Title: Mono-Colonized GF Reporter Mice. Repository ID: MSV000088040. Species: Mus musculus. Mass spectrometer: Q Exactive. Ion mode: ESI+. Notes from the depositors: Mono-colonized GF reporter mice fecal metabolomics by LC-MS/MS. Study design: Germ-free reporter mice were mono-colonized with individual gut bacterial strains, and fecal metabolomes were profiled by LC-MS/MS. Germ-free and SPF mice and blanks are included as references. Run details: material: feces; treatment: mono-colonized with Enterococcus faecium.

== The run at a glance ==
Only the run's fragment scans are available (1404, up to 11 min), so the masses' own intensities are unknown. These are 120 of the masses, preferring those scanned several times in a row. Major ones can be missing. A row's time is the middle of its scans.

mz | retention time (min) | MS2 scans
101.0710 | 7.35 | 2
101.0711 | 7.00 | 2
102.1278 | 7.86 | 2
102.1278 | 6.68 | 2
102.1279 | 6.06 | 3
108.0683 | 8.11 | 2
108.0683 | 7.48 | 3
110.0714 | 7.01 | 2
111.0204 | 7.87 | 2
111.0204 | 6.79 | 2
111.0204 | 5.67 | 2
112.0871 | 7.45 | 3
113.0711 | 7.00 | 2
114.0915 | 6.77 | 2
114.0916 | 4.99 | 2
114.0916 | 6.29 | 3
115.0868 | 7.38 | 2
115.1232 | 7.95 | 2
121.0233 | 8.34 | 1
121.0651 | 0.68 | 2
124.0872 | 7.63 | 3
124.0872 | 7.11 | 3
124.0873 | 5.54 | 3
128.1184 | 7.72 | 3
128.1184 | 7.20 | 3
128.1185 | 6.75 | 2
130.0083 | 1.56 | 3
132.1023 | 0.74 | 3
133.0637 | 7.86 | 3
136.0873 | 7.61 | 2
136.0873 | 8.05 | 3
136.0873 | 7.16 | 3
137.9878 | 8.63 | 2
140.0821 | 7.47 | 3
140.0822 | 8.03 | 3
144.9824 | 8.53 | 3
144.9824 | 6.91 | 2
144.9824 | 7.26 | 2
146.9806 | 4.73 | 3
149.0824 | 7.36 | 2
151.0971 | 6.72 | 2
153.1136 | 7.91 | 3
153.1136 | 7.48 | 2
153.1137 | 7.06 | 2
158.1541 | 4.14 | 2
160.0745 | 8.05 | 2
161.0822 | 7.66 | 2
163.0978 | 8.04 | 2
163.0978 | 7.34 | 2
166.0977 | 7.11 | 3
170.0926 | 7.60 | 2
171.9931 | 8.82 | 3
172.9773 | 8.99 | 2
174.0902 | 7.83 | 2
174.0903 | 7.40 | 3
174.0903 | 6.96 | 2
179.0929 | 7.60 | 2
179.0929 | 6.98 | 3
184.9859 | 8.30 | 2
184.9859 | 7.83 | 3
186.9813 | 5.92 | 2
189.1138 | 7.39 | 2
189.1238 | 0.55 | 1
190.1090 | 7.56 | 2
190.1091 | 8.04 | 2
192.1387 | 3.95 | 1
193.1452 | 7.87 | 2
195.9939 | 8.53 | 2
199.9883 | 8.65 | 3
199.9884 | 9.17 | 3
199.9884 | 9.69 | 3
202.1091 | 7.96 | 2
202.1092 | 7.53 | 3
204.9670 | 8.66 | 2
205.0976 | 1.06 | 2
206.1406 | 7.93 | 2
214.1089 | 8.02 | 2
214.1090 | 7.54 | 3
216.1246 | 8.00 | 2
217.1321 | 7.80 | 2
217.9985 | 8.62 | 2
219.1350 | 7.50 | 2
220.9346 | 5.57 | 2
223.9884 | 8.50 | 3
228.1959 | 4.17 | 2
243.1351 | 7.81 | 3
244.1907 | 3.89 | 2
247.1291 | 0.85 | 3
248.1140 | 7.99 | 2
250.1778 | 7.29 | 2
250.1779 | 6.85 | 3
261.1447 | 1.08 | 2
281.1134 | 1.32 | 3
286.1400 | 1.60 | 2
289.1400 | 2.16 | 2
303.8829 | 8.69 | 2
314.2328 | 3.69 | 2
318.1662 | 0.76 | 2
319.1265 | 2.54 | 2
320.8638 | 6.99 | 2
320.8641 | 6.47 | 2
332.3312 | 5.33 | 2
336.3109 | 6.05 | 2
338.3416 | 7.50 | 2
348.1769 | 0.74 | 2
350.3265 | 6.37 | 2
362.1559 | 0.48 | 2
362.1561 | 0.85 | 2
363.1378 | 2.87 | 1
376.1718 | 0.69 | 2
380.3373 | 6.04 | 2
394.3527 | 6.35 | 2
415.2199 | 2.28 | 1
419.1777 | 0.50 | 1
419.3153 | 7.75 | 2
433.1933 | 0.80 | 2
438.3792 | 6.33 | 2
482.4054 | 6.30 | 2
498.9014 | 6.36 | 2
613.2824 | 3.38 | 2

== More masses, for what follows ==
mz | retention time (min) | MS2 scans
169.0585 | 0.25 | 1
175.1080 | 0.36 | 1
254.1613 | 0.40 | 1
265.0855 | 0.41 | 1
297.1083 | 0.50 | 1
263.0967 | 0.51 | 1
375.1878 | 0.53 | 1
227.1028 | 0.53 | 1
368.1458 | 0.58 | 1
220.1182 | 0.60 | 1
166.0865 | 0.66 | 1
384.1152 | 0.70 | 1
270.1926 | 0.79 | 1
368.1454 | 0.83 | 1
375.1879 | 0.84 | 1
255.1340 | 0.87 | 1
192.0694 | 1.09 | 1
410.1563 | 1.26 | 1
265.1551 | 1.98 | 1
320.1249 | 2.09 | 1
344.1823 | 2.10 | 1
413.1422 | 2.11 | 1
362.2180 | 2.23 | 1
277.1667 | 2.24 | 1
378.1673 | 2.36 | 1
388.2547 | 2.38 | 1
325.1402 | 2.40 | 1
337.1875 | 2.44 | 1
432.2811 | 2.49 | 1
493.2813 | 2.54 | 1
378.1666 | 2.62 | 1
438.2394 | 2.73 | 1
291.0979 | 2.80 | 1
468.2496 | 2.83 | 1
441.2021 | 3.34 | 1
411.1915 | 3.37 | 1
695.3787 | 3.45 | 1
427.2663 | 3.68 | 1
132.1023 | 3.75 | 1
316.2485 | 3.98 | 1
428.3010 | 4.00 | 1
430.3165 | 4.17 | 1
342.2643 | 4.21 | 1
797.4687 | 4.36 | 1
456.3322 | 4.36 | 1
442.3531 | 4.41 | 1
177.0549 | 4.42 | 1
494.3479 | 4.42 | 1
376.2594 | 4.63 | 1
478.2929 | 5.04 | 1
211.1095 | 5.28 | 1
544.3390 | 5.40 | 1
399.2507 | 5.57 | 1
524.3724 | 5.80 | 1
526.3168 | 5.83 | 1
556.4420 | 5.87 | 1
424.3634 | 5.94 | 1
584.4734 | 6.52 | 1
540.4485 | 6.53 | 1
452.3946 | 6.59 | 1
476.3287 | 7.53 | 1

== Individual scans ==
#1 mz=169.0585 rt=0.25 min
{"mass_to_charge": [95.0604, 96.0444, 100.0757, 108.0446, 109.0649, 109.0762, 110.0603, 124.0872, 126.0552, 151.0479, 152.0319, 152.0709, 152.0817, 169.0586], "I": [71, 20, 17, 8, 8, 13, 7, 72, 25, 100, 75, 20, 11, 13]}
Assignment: Tentatively Glutamine, NC(=O)CCC(N)C(=O)O (C5H10N2O3, [M+Na]+). Estimated probability 0.54.
Ranked candidates for C5H10N2O3 [M+Na]+: Glutamine, NC(=O)CCC(N)C(=O)O: 54%; Isoglutamine, NC(=O)C(N)CCC(=O)O: 3%; not listed: 43%
Peaks: 95.0604 C5H7N2+; 96.0444 C5H6NO+; 100.0757 C5H10NO+; 151.0479 C5H8N2NaO2+; 152.0319 C5H7NNaO3+; 169.0586 precursor

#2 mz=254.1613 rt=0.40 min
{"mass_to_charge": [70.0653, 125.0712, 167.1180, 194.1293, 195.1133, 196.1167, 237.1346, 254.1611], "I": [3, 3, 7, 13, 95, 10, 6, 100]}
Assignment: Tentatively Verpacamide A, NC(N)=NCCCC1NC(=O)C2CCCN2C1=O or a related isomer (C11H19N5O2, [M+H]+). Estimated probability 0.60. Class: Carboxylic acids and derivatives.
Peaks: 167.1180 C9H15N2O+; 194.1293 C10H16N3O+; 195.1133 C10H15N2O2+; 237.1346 C11H17N4O2+; 254.1611 precursor

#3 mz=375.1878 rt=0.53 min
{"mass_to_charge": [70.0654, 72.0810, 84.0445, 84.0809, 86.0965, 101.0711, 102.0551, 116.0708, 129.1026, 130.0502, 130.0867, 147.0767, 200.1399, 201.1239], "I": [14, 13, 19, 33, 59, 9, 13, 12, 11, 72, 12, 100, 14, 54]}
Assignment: Tentatively Leu-Asp-Gln, CC(C)CC(N)C(=O)NC(CC(=O)O)C(=O)NC(CCC(N)=O)C(=O)O or a related isomer (C15H26N4O7, [M+H]+). Estimated probability 0.51.
Peaks: 70.0654 C4H8N+; 72.0810 C4H10N+; 84.0445 C4H6NO+; 84.0809 C5H10N+; 86.0965 C5H12N+; 101.0711 C4H9N2O+; 102.0551 C4H8NO2+; 116.0708 C5H10NO2+; 129.1026 C6H13N2O+; 130.0502 C5H8NO3+; 130.0867 C6H12NO2+; 147.0767 C5H11N2O3+; 200.1399 C9H18N3O2+; 201.1239 C9H17N2O3+

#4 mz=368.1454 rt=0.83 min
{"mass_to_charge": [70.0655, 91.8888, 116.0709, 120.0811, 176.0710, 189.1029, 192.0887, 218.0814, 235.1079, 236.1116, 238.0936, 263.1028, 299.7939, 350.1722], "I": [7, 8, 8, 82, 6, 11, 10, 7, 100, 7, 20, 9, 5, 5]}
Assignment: Tentatively Asp-Phe-Ser, NC(CC(=O)O)C(=O)NC(Cc1ccccc1)C(=O)NC(CO)C(=O)O or a related isomer (C16H21N3O7, [M+H]+). Estimated probability 0.52. Class: Polypeptides.
Ranked candidates for C16H21N3O7 [M+H]+: Asp-Phe-Ser, NC(CC(=O)O)C(=O)NC(Cc1ccccc1)C(=O)NC(CO)C(=O)O: 43%; Phe-Asp-Ser, NC(Cc1ccccc1)C(=O)NC(CC(=O)O)C(=O)NC(CO)C(=O)O: 5%; not listed: 52%
Peaks: 70.0655 C4H8N+; 116.0709 C5H10NO2+; 120.0811 C8H10N+; 176.0710 C10H10NO2+; 189.1029 C11H13N2O+; 192.0887 C10H12N2O2+•; 218.0814 C12H12NO3+; 235.1079 C12H15N2O3+; 263.1028 C13H15N2O4+

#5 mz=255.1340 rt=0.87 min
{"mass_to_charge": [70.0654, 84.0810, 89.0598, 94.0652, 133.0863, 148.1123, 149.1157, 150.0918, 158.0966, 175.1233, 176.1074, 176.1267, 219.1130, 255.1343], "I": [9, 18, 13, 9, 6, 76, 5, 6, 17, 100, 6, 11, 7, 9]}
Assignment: Tentatively pyrraline, NC(CCCCn1c(C=O)ccc1CO)C(=O)O (C12H18N2O4, [M+H]+). Estimated probability 0.54. Class: Carboxylic acids and derivatives.
Ranked candidates for C12H18N2O4 [M+H]+: pyrraline, NC(CCCCn1c(C=O)ccc1CO)C(=O)O: 54%; not listed: 46%
Peaks: 70.0654 C4H8N+; 84.0810 C5H10N+; 89.0598 C4H9O2+; 94.0652 C6H8N+; 133.0863 C6H13O3+; 148.1123 C10H14N+; 150.0918 C9H12NO+; 158.0966 C11H12N+; 175.1233 C11H15N2+; 176.1074 C11H14NO+; 219.1130 C12H15N2O2+; 255.1343 precursor

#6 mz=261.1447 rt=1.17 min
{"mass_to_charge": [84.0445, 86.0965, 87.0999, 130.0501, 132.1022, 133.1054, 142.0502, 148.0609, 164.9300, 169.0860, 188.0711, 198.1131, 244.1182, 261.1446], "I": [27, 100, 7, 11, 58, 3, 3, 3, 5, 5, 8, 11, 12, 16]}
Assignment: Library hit: gamma-Glutamylleucine; C11H20N2O5; [M+H]+; CC(C)CC(N=C(O)CCC(N)C(=O)O)C(=O)O. No standard was run, so an isomer is possible. Class: Organic acids and derivatives > Carboxylic acids and derivatives.
Peaks: 84.0445 C4H6NO+; 86.0965 C5H12N+; 130.0501 C5H8NO3+; 132.1022 C6H14NO2+; 142.0502 C6H8NO3+; 169.0860 C9H13O3+; 198.1131 C10H16NO3+; 244.1182 C11H18NO5+; 261.1446 precursor

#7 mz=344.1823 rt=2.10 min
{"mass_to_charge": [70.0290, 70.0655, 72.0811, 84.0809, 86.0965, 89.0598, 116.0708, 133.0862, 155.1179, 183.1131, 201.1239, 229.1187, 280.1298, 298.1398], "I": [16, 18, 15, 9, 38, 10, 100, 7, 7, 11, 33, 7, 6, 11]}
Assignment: Tentatively Asp-Ile-Pro, CCC(C)C(NC(=O)C(N)CC(=O)O)C(=O)N1CCCC1C(=O)O or a related isomer (C15H25N3O6, [M+H]+). Estimated probability 0.54. Class: Carboxylic acids and derivatives.
Peaks: 70.0290 C3H4NO+; 70.0655 C4H8N+; 72.0811 C4H10N+; 84.0809 C5H10N+; 86.0965 C5H12N+; 89.0598 C4H9O2+; 116.0708 C5H10NO2+; 133.0862 C6H13O3+; 155.1179 C8H15N2O+; 183.1131 C9H15N2O2+; 201.1239 C9H17N2O3+; 229.1187 C10H17N2O4+; 280.1298 C13H18N3O4+; 298.1398 C13H20N3O5+

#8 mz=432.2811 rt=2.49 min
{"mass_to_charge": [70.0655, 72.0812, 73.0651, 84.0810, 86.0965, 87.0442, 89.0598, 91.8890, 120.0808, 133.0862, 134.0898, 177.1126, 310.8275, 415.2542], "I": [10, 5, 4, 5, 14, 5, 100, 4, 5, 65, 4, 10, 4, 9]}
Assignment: [M+NH4]+ of C18H38O10, probably Nonaethylene glycol, OCCOCCOCCOCCOCCOCCOCCOCCOCCO. Estimated probability 0.84. Class: Organooxygen compounds.
Ranked candidates for C18H38O10 [M+NH4]+: Nonaethylene glycol, OCCOCCOCCOCCOCCOCCOCCOCCOCCO: 84%; not listed: 16%
Peaks: 87.0442 C4H7O2+; 89.0598 C4H9O2+ (piece *CCOCCO); 133.0862 C6H13O3+ (piece *CCOCCOCCO); 177.1126 C8H17O4+ (piece *CCOCCOCCOCCO); 415.2542 C18H39O10+

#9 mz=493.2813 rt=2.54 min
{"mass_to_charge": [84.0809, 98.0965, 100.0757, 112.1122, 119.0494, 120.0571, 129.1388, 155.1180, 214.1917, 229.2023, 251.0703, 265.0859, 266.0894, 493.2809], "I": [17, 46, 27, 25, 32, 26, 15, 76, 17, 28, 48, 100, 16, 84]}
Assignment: Tentatively O=C1C2c3cc(ccc3OC2c2ccc(O)cc2)C2CC(O)=NCCCN1CCCCNCCCN2 or a related isomer (C28H36N4O4, [M+H]+). Estimated probability 0.51.
Ranked candidates for C28H36N4O4 [M+H]+: O=C1C2c3cc(ccc3OC2c2ccc(O)cc2)C2CC(O)=NCCCN1CCCCNCCCN2: 35%; O=C1CC2NCCCNCCCCN(CCCN1)C(=O)C=Cc1ccc(O)c(c1)Oc1ccc2cc1: 12%; O=C1CC2NCCCNCCCCN(CCCN1)C(=O)C1c3c(cccc32)OC1c1ccc(O)cc1: 11%; O=C1CC2NCCCCNCCCN(CCCN1)C(=O)C1c3cc2ccc3OC1c1ccc(O)cc1: 6%; not listed: 36%
Peaks: 84.0809 C5H10N+; 98.0965 C6H12N+; 100.0757 C5H10NO+; 112.1122 C7H14N+; 119.0494 C8H7O+; 120.0571 C8H8O+•; 129.1388 C7H17N2+; 155.1180 C8H15N2O+; 214.1917 C11H24N3O+; 229.2023 C11H25N4O+; 251.0703 C16H11O3+; 265.0859 C17H13O3+; 493.2809 precursor

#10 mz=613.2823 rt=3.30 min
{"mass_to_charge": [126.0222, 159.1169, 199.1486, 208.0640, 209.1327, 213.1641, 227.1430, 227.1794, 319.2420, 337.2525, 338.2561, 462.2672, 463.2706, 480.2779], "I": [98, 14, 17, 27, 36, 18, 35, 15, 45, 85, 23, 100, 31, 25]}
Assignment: Tentatively 3-Sulfocholyltaurine, CC(CCC(=O)NCCS(=O)(=O)O)C1CCC2C3C(O)CC4CC(OS(=O)(=O)O)CCC4(C)C3CC(O)C12C or a related isomer (C26H45NO10S2, [M+NH4]+). Estimated probability 0.52. Class: Steroids and steroid derivatives.
Ranked candidates for C26H45NO10S2 [M+NH4]+: 3-Sulfocholyltaurine, CC(CCC(=O)NCCS(=O)(=O)O)C1CCC2C3C(O)CC4CC(OS(=O)(=O)O)CCC4(C)C3CC(O)C12C: 36%; CC(CCC(=O)NCCS(=O)(=O)O)C1CCC2C3C(OS(=O)(=O)O)CC4CC(O)CCC4(C)C3CC(O)C12C: 10%; not listed: 54%
Peaks: 126.0222 C2H8NO3S+; 159.1169 C12H15+; 199.1486 C15H19+; 208.0640 C7H14NO4S+; 213.1641 C16H21+; 227.1430 C16H19O+; 227.1794 C17H23+

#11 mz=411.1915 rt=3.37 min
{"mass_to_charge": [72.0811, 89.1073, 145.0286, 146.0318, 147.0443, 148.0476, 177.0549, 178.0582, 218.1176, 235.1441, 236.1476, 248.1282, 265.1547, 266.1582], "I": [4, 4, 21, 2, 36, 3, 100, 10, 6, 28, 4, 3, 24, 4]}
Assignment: [M+H]+ of C23H26N2O5, probably COc1cc(C=CC(=O)NCCCCNC(=O)C=Cc2ccc(O)cc2)ccc1O. Estimated probability 0.72. Class: Cinnamic acids and derivatives.
Ranked candidates for C23H26N2O5 [M+H]+: COc1cc(C=CC(=O)NCCCCNC(=O)C=Cc2ccc(O)cc2)ccc1O: 72%; Coumaroyl feruloylputrescine, COc1cc(C=CC(=O)N(CCCCN)C(=O)C=Cc2ccc(O)cc2)ccc1O: 4%; not listed: 24%
Peaks: 145.0286 C9H5O2+; 147.0443 C9H7O2+ coumaroyl acylium; 177.0549 C10H9O3+ feruloyl acylium; 218.1176 C13H16NO2+ (piece *CCCCNC(=O)C=Cc1ccc(O)cc1); 235.1441 C13H19N2O2+ (piece *NCCCCNC(=O)C=Cc1ccc(O)cc1); 265.1547 C14H21N2O3+

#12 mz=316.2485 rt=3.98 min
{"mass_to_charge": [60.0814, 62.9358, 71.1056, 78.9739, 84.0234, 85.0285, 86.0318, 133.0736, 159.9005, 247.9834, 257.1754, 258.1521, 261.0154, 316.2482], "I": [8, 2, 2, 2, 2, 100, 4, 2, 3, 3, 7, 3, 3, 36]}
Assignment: Level 3: CAR 10:0 | C17H33NO4 | [M+H]+.
Peaks: 60.0814 C3H10N+; 85.0285 C4H5O2+; 257.1754 C14H25O4+; 316.2482 precursor

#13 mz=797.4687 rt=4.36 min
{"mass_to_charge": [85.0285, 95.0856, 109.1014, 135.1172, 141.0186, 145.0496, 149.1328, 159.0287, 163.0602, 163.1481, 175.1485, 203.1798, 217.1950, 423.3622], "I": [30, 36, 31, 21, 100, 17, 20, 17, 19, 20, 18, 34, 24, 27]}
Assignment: Tentatively Soyasaponin III, CC1(C)CC(O)C2(C)CCC3(C)C(=CCC4C5(C)CCC(OC6OC(C(=O)O)C(O)C(O)C6OC6OC(CO)C(O)C(O)C6O)C(C)(CO)C5CCC43C)C2C1 or a related isomer (C42H68O14, [M+H]+). Estimated probability 0.52.
Ranked candidates for C42H68O14 [M+H]+: Soyasaponin III, CC1(C)CC(O)C2(C)CCC3(C)C(=CCC4C5(C)CCC(OC6OC(C(=O)O)C(O)C(O)C6OC6OC(CO)C(O)C(O)C6O)C(C)(CO)C5CCC43C)C2C1: 29%; not listed: 71%
Peaks: 85.0285 C4H5O2+; 95.0856 C7H11+; 109.1014 C8H13+; 135.1172 C10H15+; 141.0186 C6H5O4+; 145.0496 C6H9O4+; 149.1328 C11H17+; 159.0287 C6H7O5+; 163.0602 C6H11O5+; 163.1481 C12H19+; 175.1485 C13H19+; 203.1798 C15H23+; 217.1950 C16H25+; 423.3622 C30H47O+

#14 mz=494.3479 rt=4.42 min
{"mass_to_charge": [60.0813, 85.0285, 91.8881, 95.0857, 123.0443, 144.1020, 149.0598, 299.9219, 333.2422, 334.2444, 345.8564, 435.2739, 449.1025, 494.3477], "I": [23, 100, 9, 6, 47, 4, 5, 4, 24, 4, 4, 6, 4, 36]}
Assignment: [M+H]+ of CAR 21:4;O2, C28H47NO6 (rule-based lipid annotation). The places of the oxygens and of any double bond are not determined.
Peaks: 60.0813 C3H10N+; 85.0285 C4H5O2+; 95.0857 C7H11+; 123.0443 C7H7O2+; 144.1020 C7H14NO2+; 149.0598 C9H9O2+; 333.2422 C21H33O3+; 435.2739 C25H39O6+; 494.3477 precursor

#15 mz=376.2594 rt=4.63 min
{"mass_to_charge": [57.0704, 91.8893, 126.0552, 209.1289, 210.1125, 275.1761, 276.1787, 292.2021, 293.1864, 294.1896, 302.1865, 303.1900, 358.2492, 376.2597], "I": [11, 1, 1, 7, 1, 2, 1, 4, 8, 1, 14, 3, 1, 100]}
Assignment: [M+H]+ of C21H33N3O3, probably CC(C)(C)C(=O)Nc1cc(NC(=O)C(C)(C)C)cc(NC(=O)C(C)(C)C)c1. Estimated probability 0.75.
Ranked candidates for C21H33N3O3 [M+H]+: CC(C)(C)C(=O)Nc1cc(NC(=O)C(C)(C)C)cc(NC(=O)C(C)(C)C)c1: 75%; not listed: 25%
Peaks: 57.0704 C4H9+ (piece *C(C)(C)C); 126.0552 C6H8NO2+; 209.1289 C11H17N2O2+; 210.1125 C11H16NO3+; 275.1761 C16H23N2O2+ (piece *c1cc(NC(=O)C(C)(C)C)cc(NC(=O)C(C)(C)C)c1); 292.2021 C16H26N3O2+ (piece *Nc1cc(NC(=O)C(C)(C)C)cc(NC(=O)C(C)(C)C)c1); 293.1864 C16H25N2O3+; 302.1865 C17H24N3O2+; 358.2492 C21H32N3O2+; 376.2597 precursor

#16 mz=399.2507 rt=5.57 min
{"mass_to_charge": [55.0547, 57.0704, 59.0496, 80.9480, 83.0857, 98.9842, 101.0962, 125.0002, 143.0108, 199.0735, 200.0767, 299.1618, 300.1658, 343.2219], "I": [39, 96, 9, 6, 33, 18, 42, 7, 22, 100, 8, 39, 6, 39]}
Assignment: [M+H]+ of C18H39O7P: Tri(butoxyethyl)phosphate, CCCCOCCOP(=O)(OCCOCCCC)OCCOCCCC. Estimated probability 0.95.
Ranked candidates for C18H39O7P [M+H]+: Tri(butoxyethyl)phosphate, CCCCOCCOP(=O)(OCCOCCCC)OCCOCCCC: 95%; not listed: 5%
Peaks: 55.0547 C4H7+; 57.0704 C4H9+ (piece *CCCC); 59.0496 C3H7O+; 83.0857 C6H11+; 98.9842 H4O4P+; 101.0962 C6H13O+ (piece *CCOCCCC); 125.0002 C2H6O4P+; 143.0108 C2H8O5P+; 199.0735 C6H16O5P+; 299.1618 C12H28O6P+ (piece *OP(=O)(OCCOCCCC)OCCOCCCC)

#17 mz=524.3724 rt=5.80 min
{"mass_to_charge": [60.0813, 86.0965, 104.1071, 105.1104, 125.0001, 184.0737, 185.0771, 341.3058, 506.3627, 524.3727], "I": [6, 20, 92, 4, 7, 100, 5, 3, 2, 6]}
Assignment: LPC 18:0, C26H54NO7P, [M+H]+; lysophosphatidylcholine by its class-specific fragments.
Peaks: 60.0813 C3H10N+; 86.0965 C5H12N+; 104.1071 C5H14NO+; 125.0001 C2H6O4P+; 184.0737 C5H15NO4P+; 524.3727 precursor

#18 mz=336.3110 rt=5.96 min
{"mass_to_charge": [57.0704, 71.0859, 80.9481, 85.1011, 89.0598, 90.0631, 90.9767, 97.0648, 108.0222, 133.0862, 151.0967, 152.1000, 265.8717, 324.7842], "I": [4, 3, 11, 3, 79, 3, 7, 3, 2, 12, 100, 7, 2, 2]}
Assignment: Likely Triethylene Glycol Monododecyl Ether, CCCCCCCCCCCCOCCOCCOCCO or a close isomer (C18H38O4, [M+NH4]+). Estimated probability 0.78. Class: Organooxygen compounds.
Peaks: 57.0704 C4H9+; 151.0967 C6H15O4+

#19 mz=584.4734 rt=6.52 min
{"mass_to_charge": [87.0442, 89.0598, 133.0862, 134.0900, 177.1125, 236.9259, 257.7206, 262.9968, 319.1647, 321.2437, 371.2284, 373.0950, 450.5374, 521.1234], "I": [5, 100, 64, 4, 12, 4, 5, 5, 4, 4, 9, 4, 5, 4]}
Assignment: Tentatively CCCCCCCCCCCCCCOCCOCCOCCOCCOCCOCCOCCOCCO or a related isomer (C30H62O9, [M+NH4]+). Estimated probability 0.57. Class: Organooxygen compounds.
Peaks: 87.0442 C4H7O2+; 89.0598 C4H9O2+; 133.0862 C6H13O3+; 177.1125 C8H17O4+; 321.2437 C20H33O3+; 371.2284 C16H35O9+

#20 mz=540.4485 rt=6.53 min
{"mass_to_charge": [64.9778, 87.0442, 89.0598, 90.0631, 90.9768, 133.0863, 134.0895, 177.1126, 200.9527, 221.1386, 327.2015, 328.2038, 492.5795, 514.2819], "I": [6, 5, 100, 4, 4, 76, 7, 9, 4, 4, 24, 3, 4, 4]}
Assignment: Tentatively CCCCCCCCCCCCCCOCCOCCOCCOCCOCCOCCOCCO or a related isomer (C28H58O8, [M+NH4]+). Estimated probability 0.58. Class: Organooxygen compounds.
Peaks: 87.0442 C4H7O2+; 327.2015 C14H31O8+

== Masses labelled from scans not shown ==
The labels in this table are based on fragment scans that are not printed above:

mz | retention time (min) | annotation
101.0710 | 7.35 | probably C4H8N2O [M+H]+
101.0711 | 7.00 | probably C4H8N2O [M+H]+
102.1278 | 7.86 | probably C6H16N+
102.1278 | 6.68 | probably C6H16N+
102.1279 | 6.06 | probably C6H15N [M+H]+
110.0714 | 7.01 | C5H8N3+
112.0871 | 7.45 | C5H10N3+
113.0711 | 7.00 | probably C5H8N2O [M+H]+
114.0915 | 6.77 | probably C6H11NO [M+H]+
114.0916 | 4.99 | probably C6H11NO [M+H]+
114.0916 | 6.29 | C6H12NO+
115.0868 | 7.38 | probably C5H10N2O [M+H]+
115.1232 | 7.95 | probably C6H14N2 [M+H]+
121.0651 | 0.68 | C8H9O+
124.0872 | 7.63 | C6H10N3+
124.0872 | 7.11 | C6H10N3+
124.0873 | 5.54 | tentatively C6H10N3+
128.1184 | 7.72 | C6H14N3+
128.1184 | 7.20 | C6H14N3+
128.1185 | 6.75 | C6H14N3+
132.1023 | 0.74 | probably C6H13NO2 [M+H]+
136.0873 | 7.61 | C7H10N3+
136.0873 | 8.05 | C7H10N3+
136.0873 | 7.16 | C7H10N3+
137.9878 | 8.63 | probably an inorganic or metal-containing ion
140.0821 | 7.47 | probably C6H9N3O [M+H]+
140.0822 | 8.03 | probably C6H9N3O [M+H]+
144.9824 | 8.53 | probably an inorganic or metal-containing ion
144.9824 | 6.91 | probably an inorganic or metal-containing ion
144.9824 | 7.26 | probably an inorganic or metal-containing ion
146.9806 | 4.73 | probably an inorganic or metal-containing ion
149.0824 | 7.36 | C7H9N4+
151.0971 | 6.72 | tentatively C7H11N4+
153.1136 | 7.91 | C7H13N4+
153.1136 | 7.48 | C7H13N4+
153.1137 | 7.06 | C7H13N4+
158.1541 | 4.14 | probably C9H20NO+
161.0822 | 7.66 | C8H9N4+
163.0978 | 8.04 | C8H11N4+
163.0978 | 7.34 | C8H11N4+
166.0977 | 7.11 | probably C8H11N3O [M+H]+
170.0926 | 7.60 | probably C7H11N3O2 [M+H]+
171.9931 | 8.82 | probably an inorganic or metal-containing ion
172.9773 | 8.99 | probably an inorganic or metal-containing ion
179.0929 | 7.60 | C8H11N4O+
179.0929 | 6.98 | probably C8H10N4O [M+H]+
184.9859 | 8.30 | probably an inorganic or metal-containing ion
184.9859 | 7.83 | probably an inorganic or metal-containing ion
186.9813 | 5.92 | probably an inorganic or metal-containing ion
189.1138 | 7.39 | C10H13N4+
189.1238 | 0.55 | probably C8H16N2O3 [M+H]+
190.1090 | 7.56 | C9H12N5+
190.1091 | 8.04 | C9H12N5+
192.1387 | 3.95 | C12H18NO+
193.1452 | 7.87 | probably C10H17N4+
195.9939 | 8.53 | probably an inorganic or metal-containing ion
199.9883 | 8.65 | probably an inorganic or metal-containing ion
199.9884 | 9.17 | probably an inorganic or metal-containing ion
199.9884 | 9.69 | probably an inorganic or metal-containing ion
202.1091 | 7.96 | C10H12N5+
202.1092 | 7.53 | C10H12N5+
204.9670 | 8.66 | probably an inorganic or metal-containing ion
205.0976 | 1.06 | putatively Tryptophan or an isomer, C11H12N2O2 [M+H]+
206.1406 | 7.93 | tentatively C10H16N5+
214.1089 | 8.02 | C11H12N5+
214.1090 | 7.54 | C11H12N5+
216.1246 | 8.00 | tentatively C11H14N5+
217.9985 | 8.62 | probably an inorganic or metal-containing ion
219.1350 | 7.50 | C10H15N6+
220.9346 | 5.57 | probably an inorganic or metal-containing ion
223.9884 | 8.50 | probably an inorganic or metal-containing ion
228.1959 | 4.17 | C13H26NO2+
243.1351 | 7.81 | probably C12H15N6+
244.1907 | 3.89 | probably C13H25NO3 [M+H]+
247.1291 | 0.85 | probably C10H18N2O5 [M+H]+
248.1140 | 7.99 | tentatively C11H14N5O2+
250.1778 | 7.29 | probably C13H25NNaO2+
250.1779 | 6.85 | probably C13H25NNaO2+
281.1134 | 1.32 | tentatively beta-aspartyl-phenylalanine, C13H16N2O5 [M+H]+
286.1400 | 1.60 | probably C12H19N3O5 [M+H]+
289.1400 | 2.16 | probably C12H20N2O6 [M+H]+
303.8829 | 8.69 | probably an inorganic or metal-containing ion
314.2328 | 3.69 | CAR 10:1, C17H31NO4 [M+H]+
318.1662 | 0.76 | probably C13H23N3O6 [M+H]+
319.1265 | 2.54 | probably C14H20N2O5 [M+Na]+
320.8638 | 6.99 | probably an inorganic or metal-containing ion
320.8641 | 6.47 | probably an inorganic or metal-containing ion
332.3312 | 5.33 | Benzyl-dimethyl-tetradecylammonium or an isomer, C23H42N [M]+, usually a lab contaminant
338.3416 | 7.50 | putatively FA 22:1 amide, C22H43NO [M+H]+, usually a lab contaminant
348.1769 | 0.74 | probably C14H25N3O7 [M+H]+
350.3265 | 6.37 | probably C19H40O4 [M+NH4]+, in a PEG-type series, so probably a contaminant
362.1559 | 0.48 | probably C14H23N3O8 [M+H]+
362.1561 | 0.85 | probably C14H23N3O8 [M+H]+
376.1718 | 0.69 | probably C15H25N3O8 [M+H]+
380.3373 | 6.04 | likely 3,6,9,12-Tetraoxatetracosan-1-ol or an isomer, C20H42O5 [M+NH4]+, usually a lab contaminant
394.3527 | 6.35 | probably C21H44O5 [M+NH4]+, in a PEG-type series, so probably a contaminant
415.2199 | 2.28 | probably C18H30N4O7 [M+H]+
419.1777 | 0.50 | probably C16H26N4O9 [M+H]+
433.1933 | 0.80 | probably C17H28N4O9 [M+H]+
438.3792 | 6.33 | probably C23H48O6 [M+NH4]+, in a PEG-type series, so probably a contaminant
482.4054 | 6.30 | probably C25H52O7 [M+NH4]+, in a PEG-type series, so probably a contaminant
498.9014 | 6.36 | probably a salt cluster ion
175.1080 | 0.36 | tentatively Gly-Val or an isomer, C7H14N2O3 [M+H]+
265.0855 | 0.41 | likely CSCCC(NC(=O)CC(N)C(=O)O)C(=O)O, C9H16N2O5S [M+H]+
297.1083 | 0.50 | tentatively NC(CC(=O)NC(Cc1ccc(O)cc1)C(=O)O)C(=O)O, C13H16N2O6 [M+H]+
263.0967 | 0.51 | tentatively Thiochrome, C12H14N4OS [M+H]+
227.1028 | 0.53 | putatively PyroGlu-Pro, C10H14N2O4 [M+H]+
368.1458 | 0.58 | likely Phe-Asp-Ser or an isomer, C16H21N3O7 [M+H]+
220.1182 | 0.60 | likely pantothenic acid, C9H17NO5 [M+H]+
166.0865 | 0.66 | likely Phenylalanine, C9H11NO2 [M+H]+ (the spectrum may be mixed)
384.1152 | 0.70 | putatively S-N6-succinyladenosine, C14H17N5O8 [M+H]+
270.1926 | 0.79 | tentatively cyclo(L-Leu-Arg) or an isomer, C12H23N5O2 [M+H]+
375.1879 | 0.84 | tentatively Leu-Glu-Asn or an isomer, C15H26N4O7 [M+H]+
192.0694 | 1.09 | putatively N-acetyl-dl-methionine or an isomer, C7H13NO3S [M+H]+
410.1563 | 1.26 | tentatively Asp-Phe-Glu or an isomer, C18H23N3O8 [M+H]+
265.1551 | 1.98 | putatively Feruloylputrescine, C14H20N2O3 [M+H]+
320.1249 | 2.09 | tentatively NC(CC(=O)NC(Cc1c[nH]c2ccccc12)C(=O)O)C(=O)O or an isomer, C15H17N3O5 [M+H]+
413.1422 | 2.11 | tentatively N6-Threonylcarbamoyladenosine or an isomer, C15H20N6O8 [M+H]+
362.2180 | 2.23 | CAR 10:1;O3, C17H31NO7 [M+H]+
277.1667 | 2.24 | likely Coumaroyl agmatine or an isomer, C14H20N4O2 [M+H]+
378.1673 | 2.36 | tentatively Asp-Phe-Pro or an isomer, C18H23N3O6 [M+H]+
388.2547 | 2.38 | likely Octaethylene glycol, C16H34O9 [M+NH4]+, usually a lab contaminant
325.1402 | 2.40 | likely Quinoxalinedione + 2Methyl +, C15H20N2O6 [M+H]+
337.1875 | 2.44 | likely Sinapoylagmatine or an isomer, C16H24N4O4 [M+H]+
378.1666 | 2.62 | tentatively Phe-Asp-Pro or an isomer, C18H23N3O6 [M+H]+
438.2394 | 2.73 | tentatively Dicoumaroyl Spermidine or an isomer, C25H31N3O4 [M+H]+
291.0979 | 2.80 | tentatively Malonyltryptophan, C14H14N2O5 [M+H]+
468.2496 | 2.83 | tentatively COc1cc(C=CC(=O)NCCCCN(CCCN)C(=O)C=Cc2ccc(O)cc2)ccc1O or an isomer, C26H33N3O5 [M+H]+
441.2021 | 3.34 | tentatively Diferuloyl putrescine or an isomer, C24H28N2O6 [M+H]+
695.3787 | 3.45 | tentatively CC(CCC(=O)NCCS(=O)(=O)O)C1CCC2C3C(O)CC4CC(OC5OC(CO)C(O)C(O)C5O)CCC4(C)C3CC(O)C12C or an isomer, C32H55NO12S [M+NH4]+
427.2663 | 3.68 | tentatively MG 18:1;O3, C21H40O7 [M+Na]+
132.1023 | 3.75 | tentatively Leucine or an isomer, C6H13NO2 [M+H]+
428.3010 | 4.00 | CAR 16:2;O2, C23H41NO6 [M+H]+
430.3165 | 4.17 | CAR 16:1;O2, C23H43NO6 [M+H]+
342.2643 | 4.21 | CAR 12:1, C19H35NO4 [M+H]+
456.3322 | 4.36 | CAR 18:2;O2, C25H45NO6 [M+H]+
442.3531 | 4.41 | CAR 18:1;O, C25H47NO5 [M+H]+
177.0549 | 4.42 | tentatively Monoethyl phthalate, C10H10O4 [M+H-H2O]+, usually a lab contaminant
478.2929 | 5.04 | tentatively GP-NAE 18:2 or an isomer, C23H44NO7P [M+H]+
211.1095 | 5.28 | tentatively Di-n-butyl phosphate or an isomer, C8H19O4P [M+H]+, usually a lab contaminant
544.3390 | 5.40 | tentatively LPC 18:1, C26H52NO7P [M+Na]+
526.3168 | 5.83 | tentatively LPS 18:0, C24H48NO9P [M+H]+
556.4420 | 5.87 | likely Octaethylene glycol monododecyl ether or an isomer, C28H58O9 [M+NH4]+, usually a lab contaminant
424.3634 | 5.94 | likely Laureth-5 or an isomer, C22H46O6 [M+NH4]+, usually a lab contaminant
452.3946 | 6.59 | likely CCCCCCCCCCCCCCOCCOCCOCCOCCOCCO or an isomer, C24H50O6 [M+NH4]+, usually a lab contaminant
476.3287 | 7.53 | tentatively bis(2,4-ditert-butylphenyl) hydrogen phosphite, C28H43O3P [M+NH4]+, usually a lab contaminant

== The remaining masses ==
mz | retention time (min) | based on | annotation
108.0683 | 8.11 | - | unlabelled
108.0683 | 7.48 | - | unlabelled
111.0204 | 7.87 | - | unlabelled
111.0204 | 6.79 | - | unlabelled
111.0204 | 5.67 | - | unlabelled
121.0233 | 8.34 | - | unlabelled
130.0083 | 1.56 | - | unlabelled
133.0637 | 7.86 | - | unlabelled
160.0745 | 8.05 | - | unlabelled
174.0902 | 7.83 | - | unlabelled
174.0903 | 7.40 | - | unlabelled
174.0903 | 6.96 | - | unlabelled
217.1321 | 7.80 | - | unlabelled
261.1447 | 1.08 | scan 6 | putatively gamma-Glutamylleucine or an isomer, C11H20N2O5 [M+H]+
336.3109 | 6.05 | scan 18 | likely Triethylene Glycol Monododecyl Ether or an isomer, C18H38O4 [M+NH4]+, usually a lab contaminant
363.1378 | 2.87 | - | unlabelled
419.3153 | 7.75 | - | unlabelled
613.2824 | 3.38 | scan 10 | tentatively 3-Sulfocholyltaurine or an isomer, C26H45NO10S2 [M+NH4]+
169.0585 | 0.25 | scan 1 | tentatively Glutamine, C5H10N2O3 [M+Na]+
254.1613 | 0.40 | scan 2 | tentatively Verpacamide A or an isomer, C11H19N5O2 [M+H]+
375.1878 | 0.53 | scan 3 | tentatively Leu-Asp-Gln or an isomer, C15H26N4O7 [M+H]+
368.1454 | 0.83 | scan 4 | tentatively Asp-Phe-Ser or an isomer, C16H21N3O7 [M+H]+
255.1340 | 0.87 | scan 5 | tentatively pyrraline, C12H18N2O4 [M+H]+
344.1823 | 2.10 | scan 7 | tentatively Asp-Ile-Pro or an isomer, C15H25N3O6 [M+H]+
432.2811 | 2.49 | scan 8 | likely Nonaethylene glycol, C18H38O10 [M+NH4]+, usually a lab contaminant
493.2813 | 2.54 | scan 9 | tentatively O=C1C2c3cc(ccc3OC2c2ccc(O)cc2)C2CC(O)=NCCCN1CCCCNCCCN2 or an isomer, C28H36N4O4 [M+H]+
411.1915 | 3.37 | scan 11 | likely COc1cc(C=CC(=O)NCCCCNC(=O)C=Cc2ccc(O)cc2)ccc1O, C23H26N2O5 [M+H]+
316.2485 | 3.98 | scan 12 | CAR 10:0, C17H33NO4 [M+H]+
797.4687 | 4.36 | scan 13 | tentatively Soyasaponin III or an isomer, C42H68O14 [M+H]+
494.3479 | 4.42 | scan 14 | CAR 21:4;O2, C28H47NO6 [M+H]+
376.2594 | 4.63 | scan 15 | likely CC(C)(C)C(=O)Nc1cc(NC(=O)C(C)(C)C)cc(NC(=O)C(C)(C)C)c1, C21H33N3O3 [M+H]+, usually a lab contaminant
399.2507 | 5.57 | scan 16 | Tri(butoxyethyl)phosphate, C18H39O7P [M+H]+, usually a lab contaminant
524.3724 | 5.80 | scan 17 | LPC 18:0, C26H54NO7P [M+H]+
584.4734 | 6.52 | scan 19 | tentatively CCCCCCCCCCCCCCOCCOCCOCCOCCOCCOCCOCCOCCO or an isomer, C30H62O9 [M+NH4]+, usually a lab contaminant
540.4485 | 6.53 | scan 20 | tentatively CCCCCCCCCCCCCCOCCOCCOCCOCCOCCOCCOCCO or an isomer, C28H58O8 [M+NH4]+, usually a lab contaminant

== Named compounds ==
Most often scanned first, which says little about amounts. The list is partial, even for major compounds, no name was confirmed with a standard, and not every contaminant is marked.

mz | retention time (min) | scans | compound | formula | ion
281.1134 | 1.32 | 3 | tentatively beta-aspartyl-phenylalanine | C13H16N2O5 | [M+H]+
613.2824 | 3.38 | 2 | tentatively 3-Sulfocholyltaurine or an isomer | C26H45NO10S2 | [M+NH4]+
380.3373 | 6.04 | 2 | likely 3,6,9,12-Tetraoxatetracosan-1-ol or an isomer, usually a lab contaminant | C20H42O5 | [M+NH4]+
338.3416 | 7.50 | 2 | putatively FA 22:1 amide, usually a lab contaminant | C22H43NO | [M+H]+
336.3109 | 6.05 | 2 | likely Triethylene Glycol Monododecyl Ether or an isomer, usually a lab contaminant | C18H38O4 | [M+NH4]+
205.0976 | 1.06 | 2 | putatively Tryptophan or an isomer | C11H12N2O2 | [M+H]+
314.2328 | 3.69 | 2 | CAR 10:1 | C17H31NO4 | [M+H]+
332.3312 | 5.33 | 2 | Benzyl-dimethyl-tetradecylammonium or an isomer, usually a lab contaminant | C23H42N | [M]+
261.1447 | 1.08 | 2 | putatively gamma-Glutamylleucine or an isomer | C11H20N2O5 | [M+H]+
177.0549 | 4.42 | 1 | tentatively Monoethyl phthalate, usually a lab contaminant | C10H10O4 | [M+H-H2O]+
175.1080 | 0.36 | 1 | tentatively Gly-Val or an isomer | C7H14N2O3 | [M+H]+
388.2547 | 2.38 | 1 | likely Octaethylene glycol, usually a lab contaminant | C16H34O9 | [M+NH4]+
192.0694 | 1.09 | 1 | putatively N-acetyl-dl-methionine or an isomer | C7H13NO3S | [M+H]+
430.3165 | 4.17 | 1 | CAR 16:1;O2 | C23H43NO6 | [M+H]+
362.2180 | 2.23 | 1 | CAR 10:1;O3 | C17H31NO7 | [M+H]+
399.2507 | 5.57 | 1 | Tri(butoxyethyl)phosphate, usually a lab contaminant | C18H39O7P | [M+H]+
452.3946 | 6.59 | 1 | likely CCCCCCCCCCCCCCOCCOCCOCCOCCOCCO or an isomer, usually a lab contaminant | C24H50O6 | [M+NH4]+
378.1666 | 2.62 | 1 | tentatively Phe-Asp-Pro or an isomer | C18H23N3O6 | [M+H]+
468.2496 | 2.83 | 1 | tentatively COc1cc(C=CC(=O)NCCCCN(CCCN)C(=O)C=Cc2ccc(O)cc2)ccc1O or an isomer | C26H33N3O5 | [M+H]+
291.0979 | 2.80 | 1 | tentatively Malonyltryptophan | C14H14N2O5 | [M+H]+
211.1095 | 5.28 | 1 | tentatively Di-n-butyl phosphate or an isomer, usually a lab contaminant | C8H19O4P | [M+H]+
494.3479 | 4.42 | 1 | CAR 21:4;O2 | C28H47NO6 | [M+H]+
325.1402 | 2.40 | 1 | likely Quinoxalinedione + 2Methyl + | C15H20N2O6 | [M+H]+
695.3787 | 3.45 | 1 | tentatively CC(CCC(=O)NCCS(=O)(=O)O)C1CCC2C3C(O)CC4CC(OC5OC(CO)C(O)C(O)C5O)CCC4(C)C3CC(O)C12C or an isomer | C32H55NO12S | [M+NH4]+
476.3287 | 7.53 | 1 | tentatively bis(2,4-ditert-butylphenyl) hydrogen phosphite, usually a lab contaminant | C28H43O3P | [M+NH4]+
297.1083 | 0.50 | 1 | tentatively NC(CC(=O)NC(Cc1ccc(O)cc1)C(=O)O)C(=O)O | C13H16N2O6 | [M+H]+
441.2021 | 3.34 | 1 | tentatively Diferuloyl putrescine or an isomer | C24H28N2O6 | [M+H]+
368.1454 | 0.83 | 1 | tentatively Asp-Phe-Ser or an isomer | C16H21N3O7 | [M+H]+
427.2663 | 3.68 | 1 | tentatively MG 18:1;O3 | C21H40O7 | [M+Na]+
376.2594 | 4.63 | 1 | likely CC(C)(C)C(=O)Nc1cc(NC(=O)C(C)(C)C)cc(NC(=O)C(C)(C)C)c1, usually a lab contaminant | C21H33N3O3 | [M+H]+
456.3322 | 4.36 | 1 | CAR 18:2;O2 | C25H45NO6 | [M+H]+
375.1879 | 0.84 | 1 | tentatively Leu-Glu-Asn or an isomer | C15H26N4O7 | [M+H]+
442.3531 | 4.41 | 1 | CAR 18:1;O | C25H47NO5 | [M+H]+
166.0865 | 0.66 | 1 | likely Phenylalanine (the spectrum may be mixed) | C9H11NO2 | [M+H]+
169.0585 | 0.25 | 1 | tentatively Glutamine | C5H10N2O3 | [M+Na]+
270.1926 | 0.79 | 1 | tentatively cyclo(L-Leu-Arg) or an isomer | C12H23N5O2 | [M+H]+
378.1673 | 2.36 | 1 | tentatively Asp-Phe-Pro or an isomer | C18H23N3O6 | [M+H]+
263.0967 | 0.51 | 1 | tentatively Thiochrome | C12H14N4OS | [M+H]+
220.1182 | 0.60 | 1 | likely pantothenic acid | C9H17NO5 | [M+H]+
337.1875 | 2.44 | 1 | likely Sinapoylagmatine or an isomer | C16H24N4O4 | [M+H]+
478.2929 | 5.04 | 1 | tentatively GP-NAE 18:2 or an isomer | C23H44NO7P | [M+H]+
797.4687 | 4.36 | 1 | tentatively Soyasaponin III or an isomer | C42H68O14 | [M+H]+
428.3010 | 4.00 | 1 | CAR 16:2;O2 | C23H41NO6 | [M+H]+
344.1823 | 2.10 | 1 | tentatively Asp-Ile-Pro or an isomer | C15H25N3O6 | [M+H]+
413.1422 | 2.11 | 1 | tentatively N6-Threonylcarbamoyladenosine or an isomer | C15H20N6O8 | [M+H]+
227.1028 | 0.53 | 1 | putatively PyroGlu-Pro | C10H14N2O4 | [M+H]+
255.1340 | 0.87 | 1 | tentatively pyrraline | C12H18N2O4 | [M+H]+
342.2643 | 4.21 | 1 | CAR 12:1 | C19H35NO4 | [M+H]+
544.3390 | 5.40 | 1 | tentatively LPC 18:1 | C26H52NO7P | [M+Na]+
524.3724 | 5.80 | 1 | LPC 18:0 | C26H54NO7P | [M+H]+
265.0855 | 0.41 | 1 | likely CSCCC(NC(=O)CC(N)C(=O)O)C(=O)O | C9H16N2O5S | [M+H]+
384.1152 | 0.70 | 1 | putatively S-N6-succinyladenosine | C14H17N5O8 | [M+H]+
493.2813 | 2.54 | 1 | tentatively O=C1C2c3cc(ccc3OC2c2ccc(O)cc2)C2CC(O)=NCCCN1CCCCNCCCN2 or an isomer | C28H36N4O4 | [M+H]+
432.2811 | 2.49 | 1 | likely Nonaethylene glycol, usually a lab contaminant | C18H38O10 | [M+NH4]+
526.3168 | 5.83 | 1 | tentatively LPS 18:0 | C24H48NO9P | [M+H]+
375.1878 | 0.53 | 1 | tentatively Leu-Asp-Gln or an isomer | C15H26N4O7 | [M+H]+
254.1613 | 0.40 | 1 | tentatively Verpacamide A or an isomer | C11H19N5O2 | [M+H]+
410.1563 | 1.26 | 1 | tentatively Asp-Phe-Glu or an isomer | C18H23N3O8 | [M+H]+
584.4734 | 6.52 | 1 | tentatively CCCCCCCCCCCCCCOCCOCCOCCOCCOCCOCCOCCOCCO or an isomer, usually a lab contaminant | C30H62O9 | [M+NH4]+
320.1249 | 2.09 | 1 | tentatively NC(CC(=O)NC(Cc1c[nH]c2ccccc12)C(=O)O)C(=O)O or an isomer | C15H17N3O5 | [M+H]+
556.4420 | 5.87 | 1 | likely Octaethylene glycol monododecyl ether or an isomer, usually a lab contaminant | C28H58O9 | [M+NH4]+
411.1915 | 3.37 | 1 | likely COc1cc(C=CC(=O)NCCCCNC(=O)C=Cc2ccc(O)cc2)ccc1O | C23H26N2O5 | [M+H]+
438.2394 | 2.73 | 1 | tentatively Dicoumaroyl Spermidine or an isomer | C25H31N3O4 | [M+H]+
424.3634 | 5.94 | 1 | likely Laureth-5 or an isomer, usually a lab contaminant | C22H46O6 | [M+NH4]+
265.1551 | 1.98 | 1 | putatively Feruloylputrescine | C14H20N2O3 | [M+H]+
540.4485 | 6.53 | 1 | tentatively CCCCCCCCCCCCCCOCCOCCOCCOCCOCCOCCOCCO or an isomer, usually a lab contaminant | C28H58O8 | [M+NH4]+
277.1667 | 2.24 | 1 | likely Coumaroyl agmatine or an isomer | C14H20N4O2 | [M+H]+
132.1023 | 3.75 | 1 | tentatively Leucine or an isomer | C6H13NO2 | [M+H]+
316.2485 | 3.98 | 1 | CAR 10:0 | C17H33NO4 | [M+H]+
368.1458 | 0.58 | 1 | likely Phe-Asp-Ser or an isomer | C16H21N3O7 | [M+H]+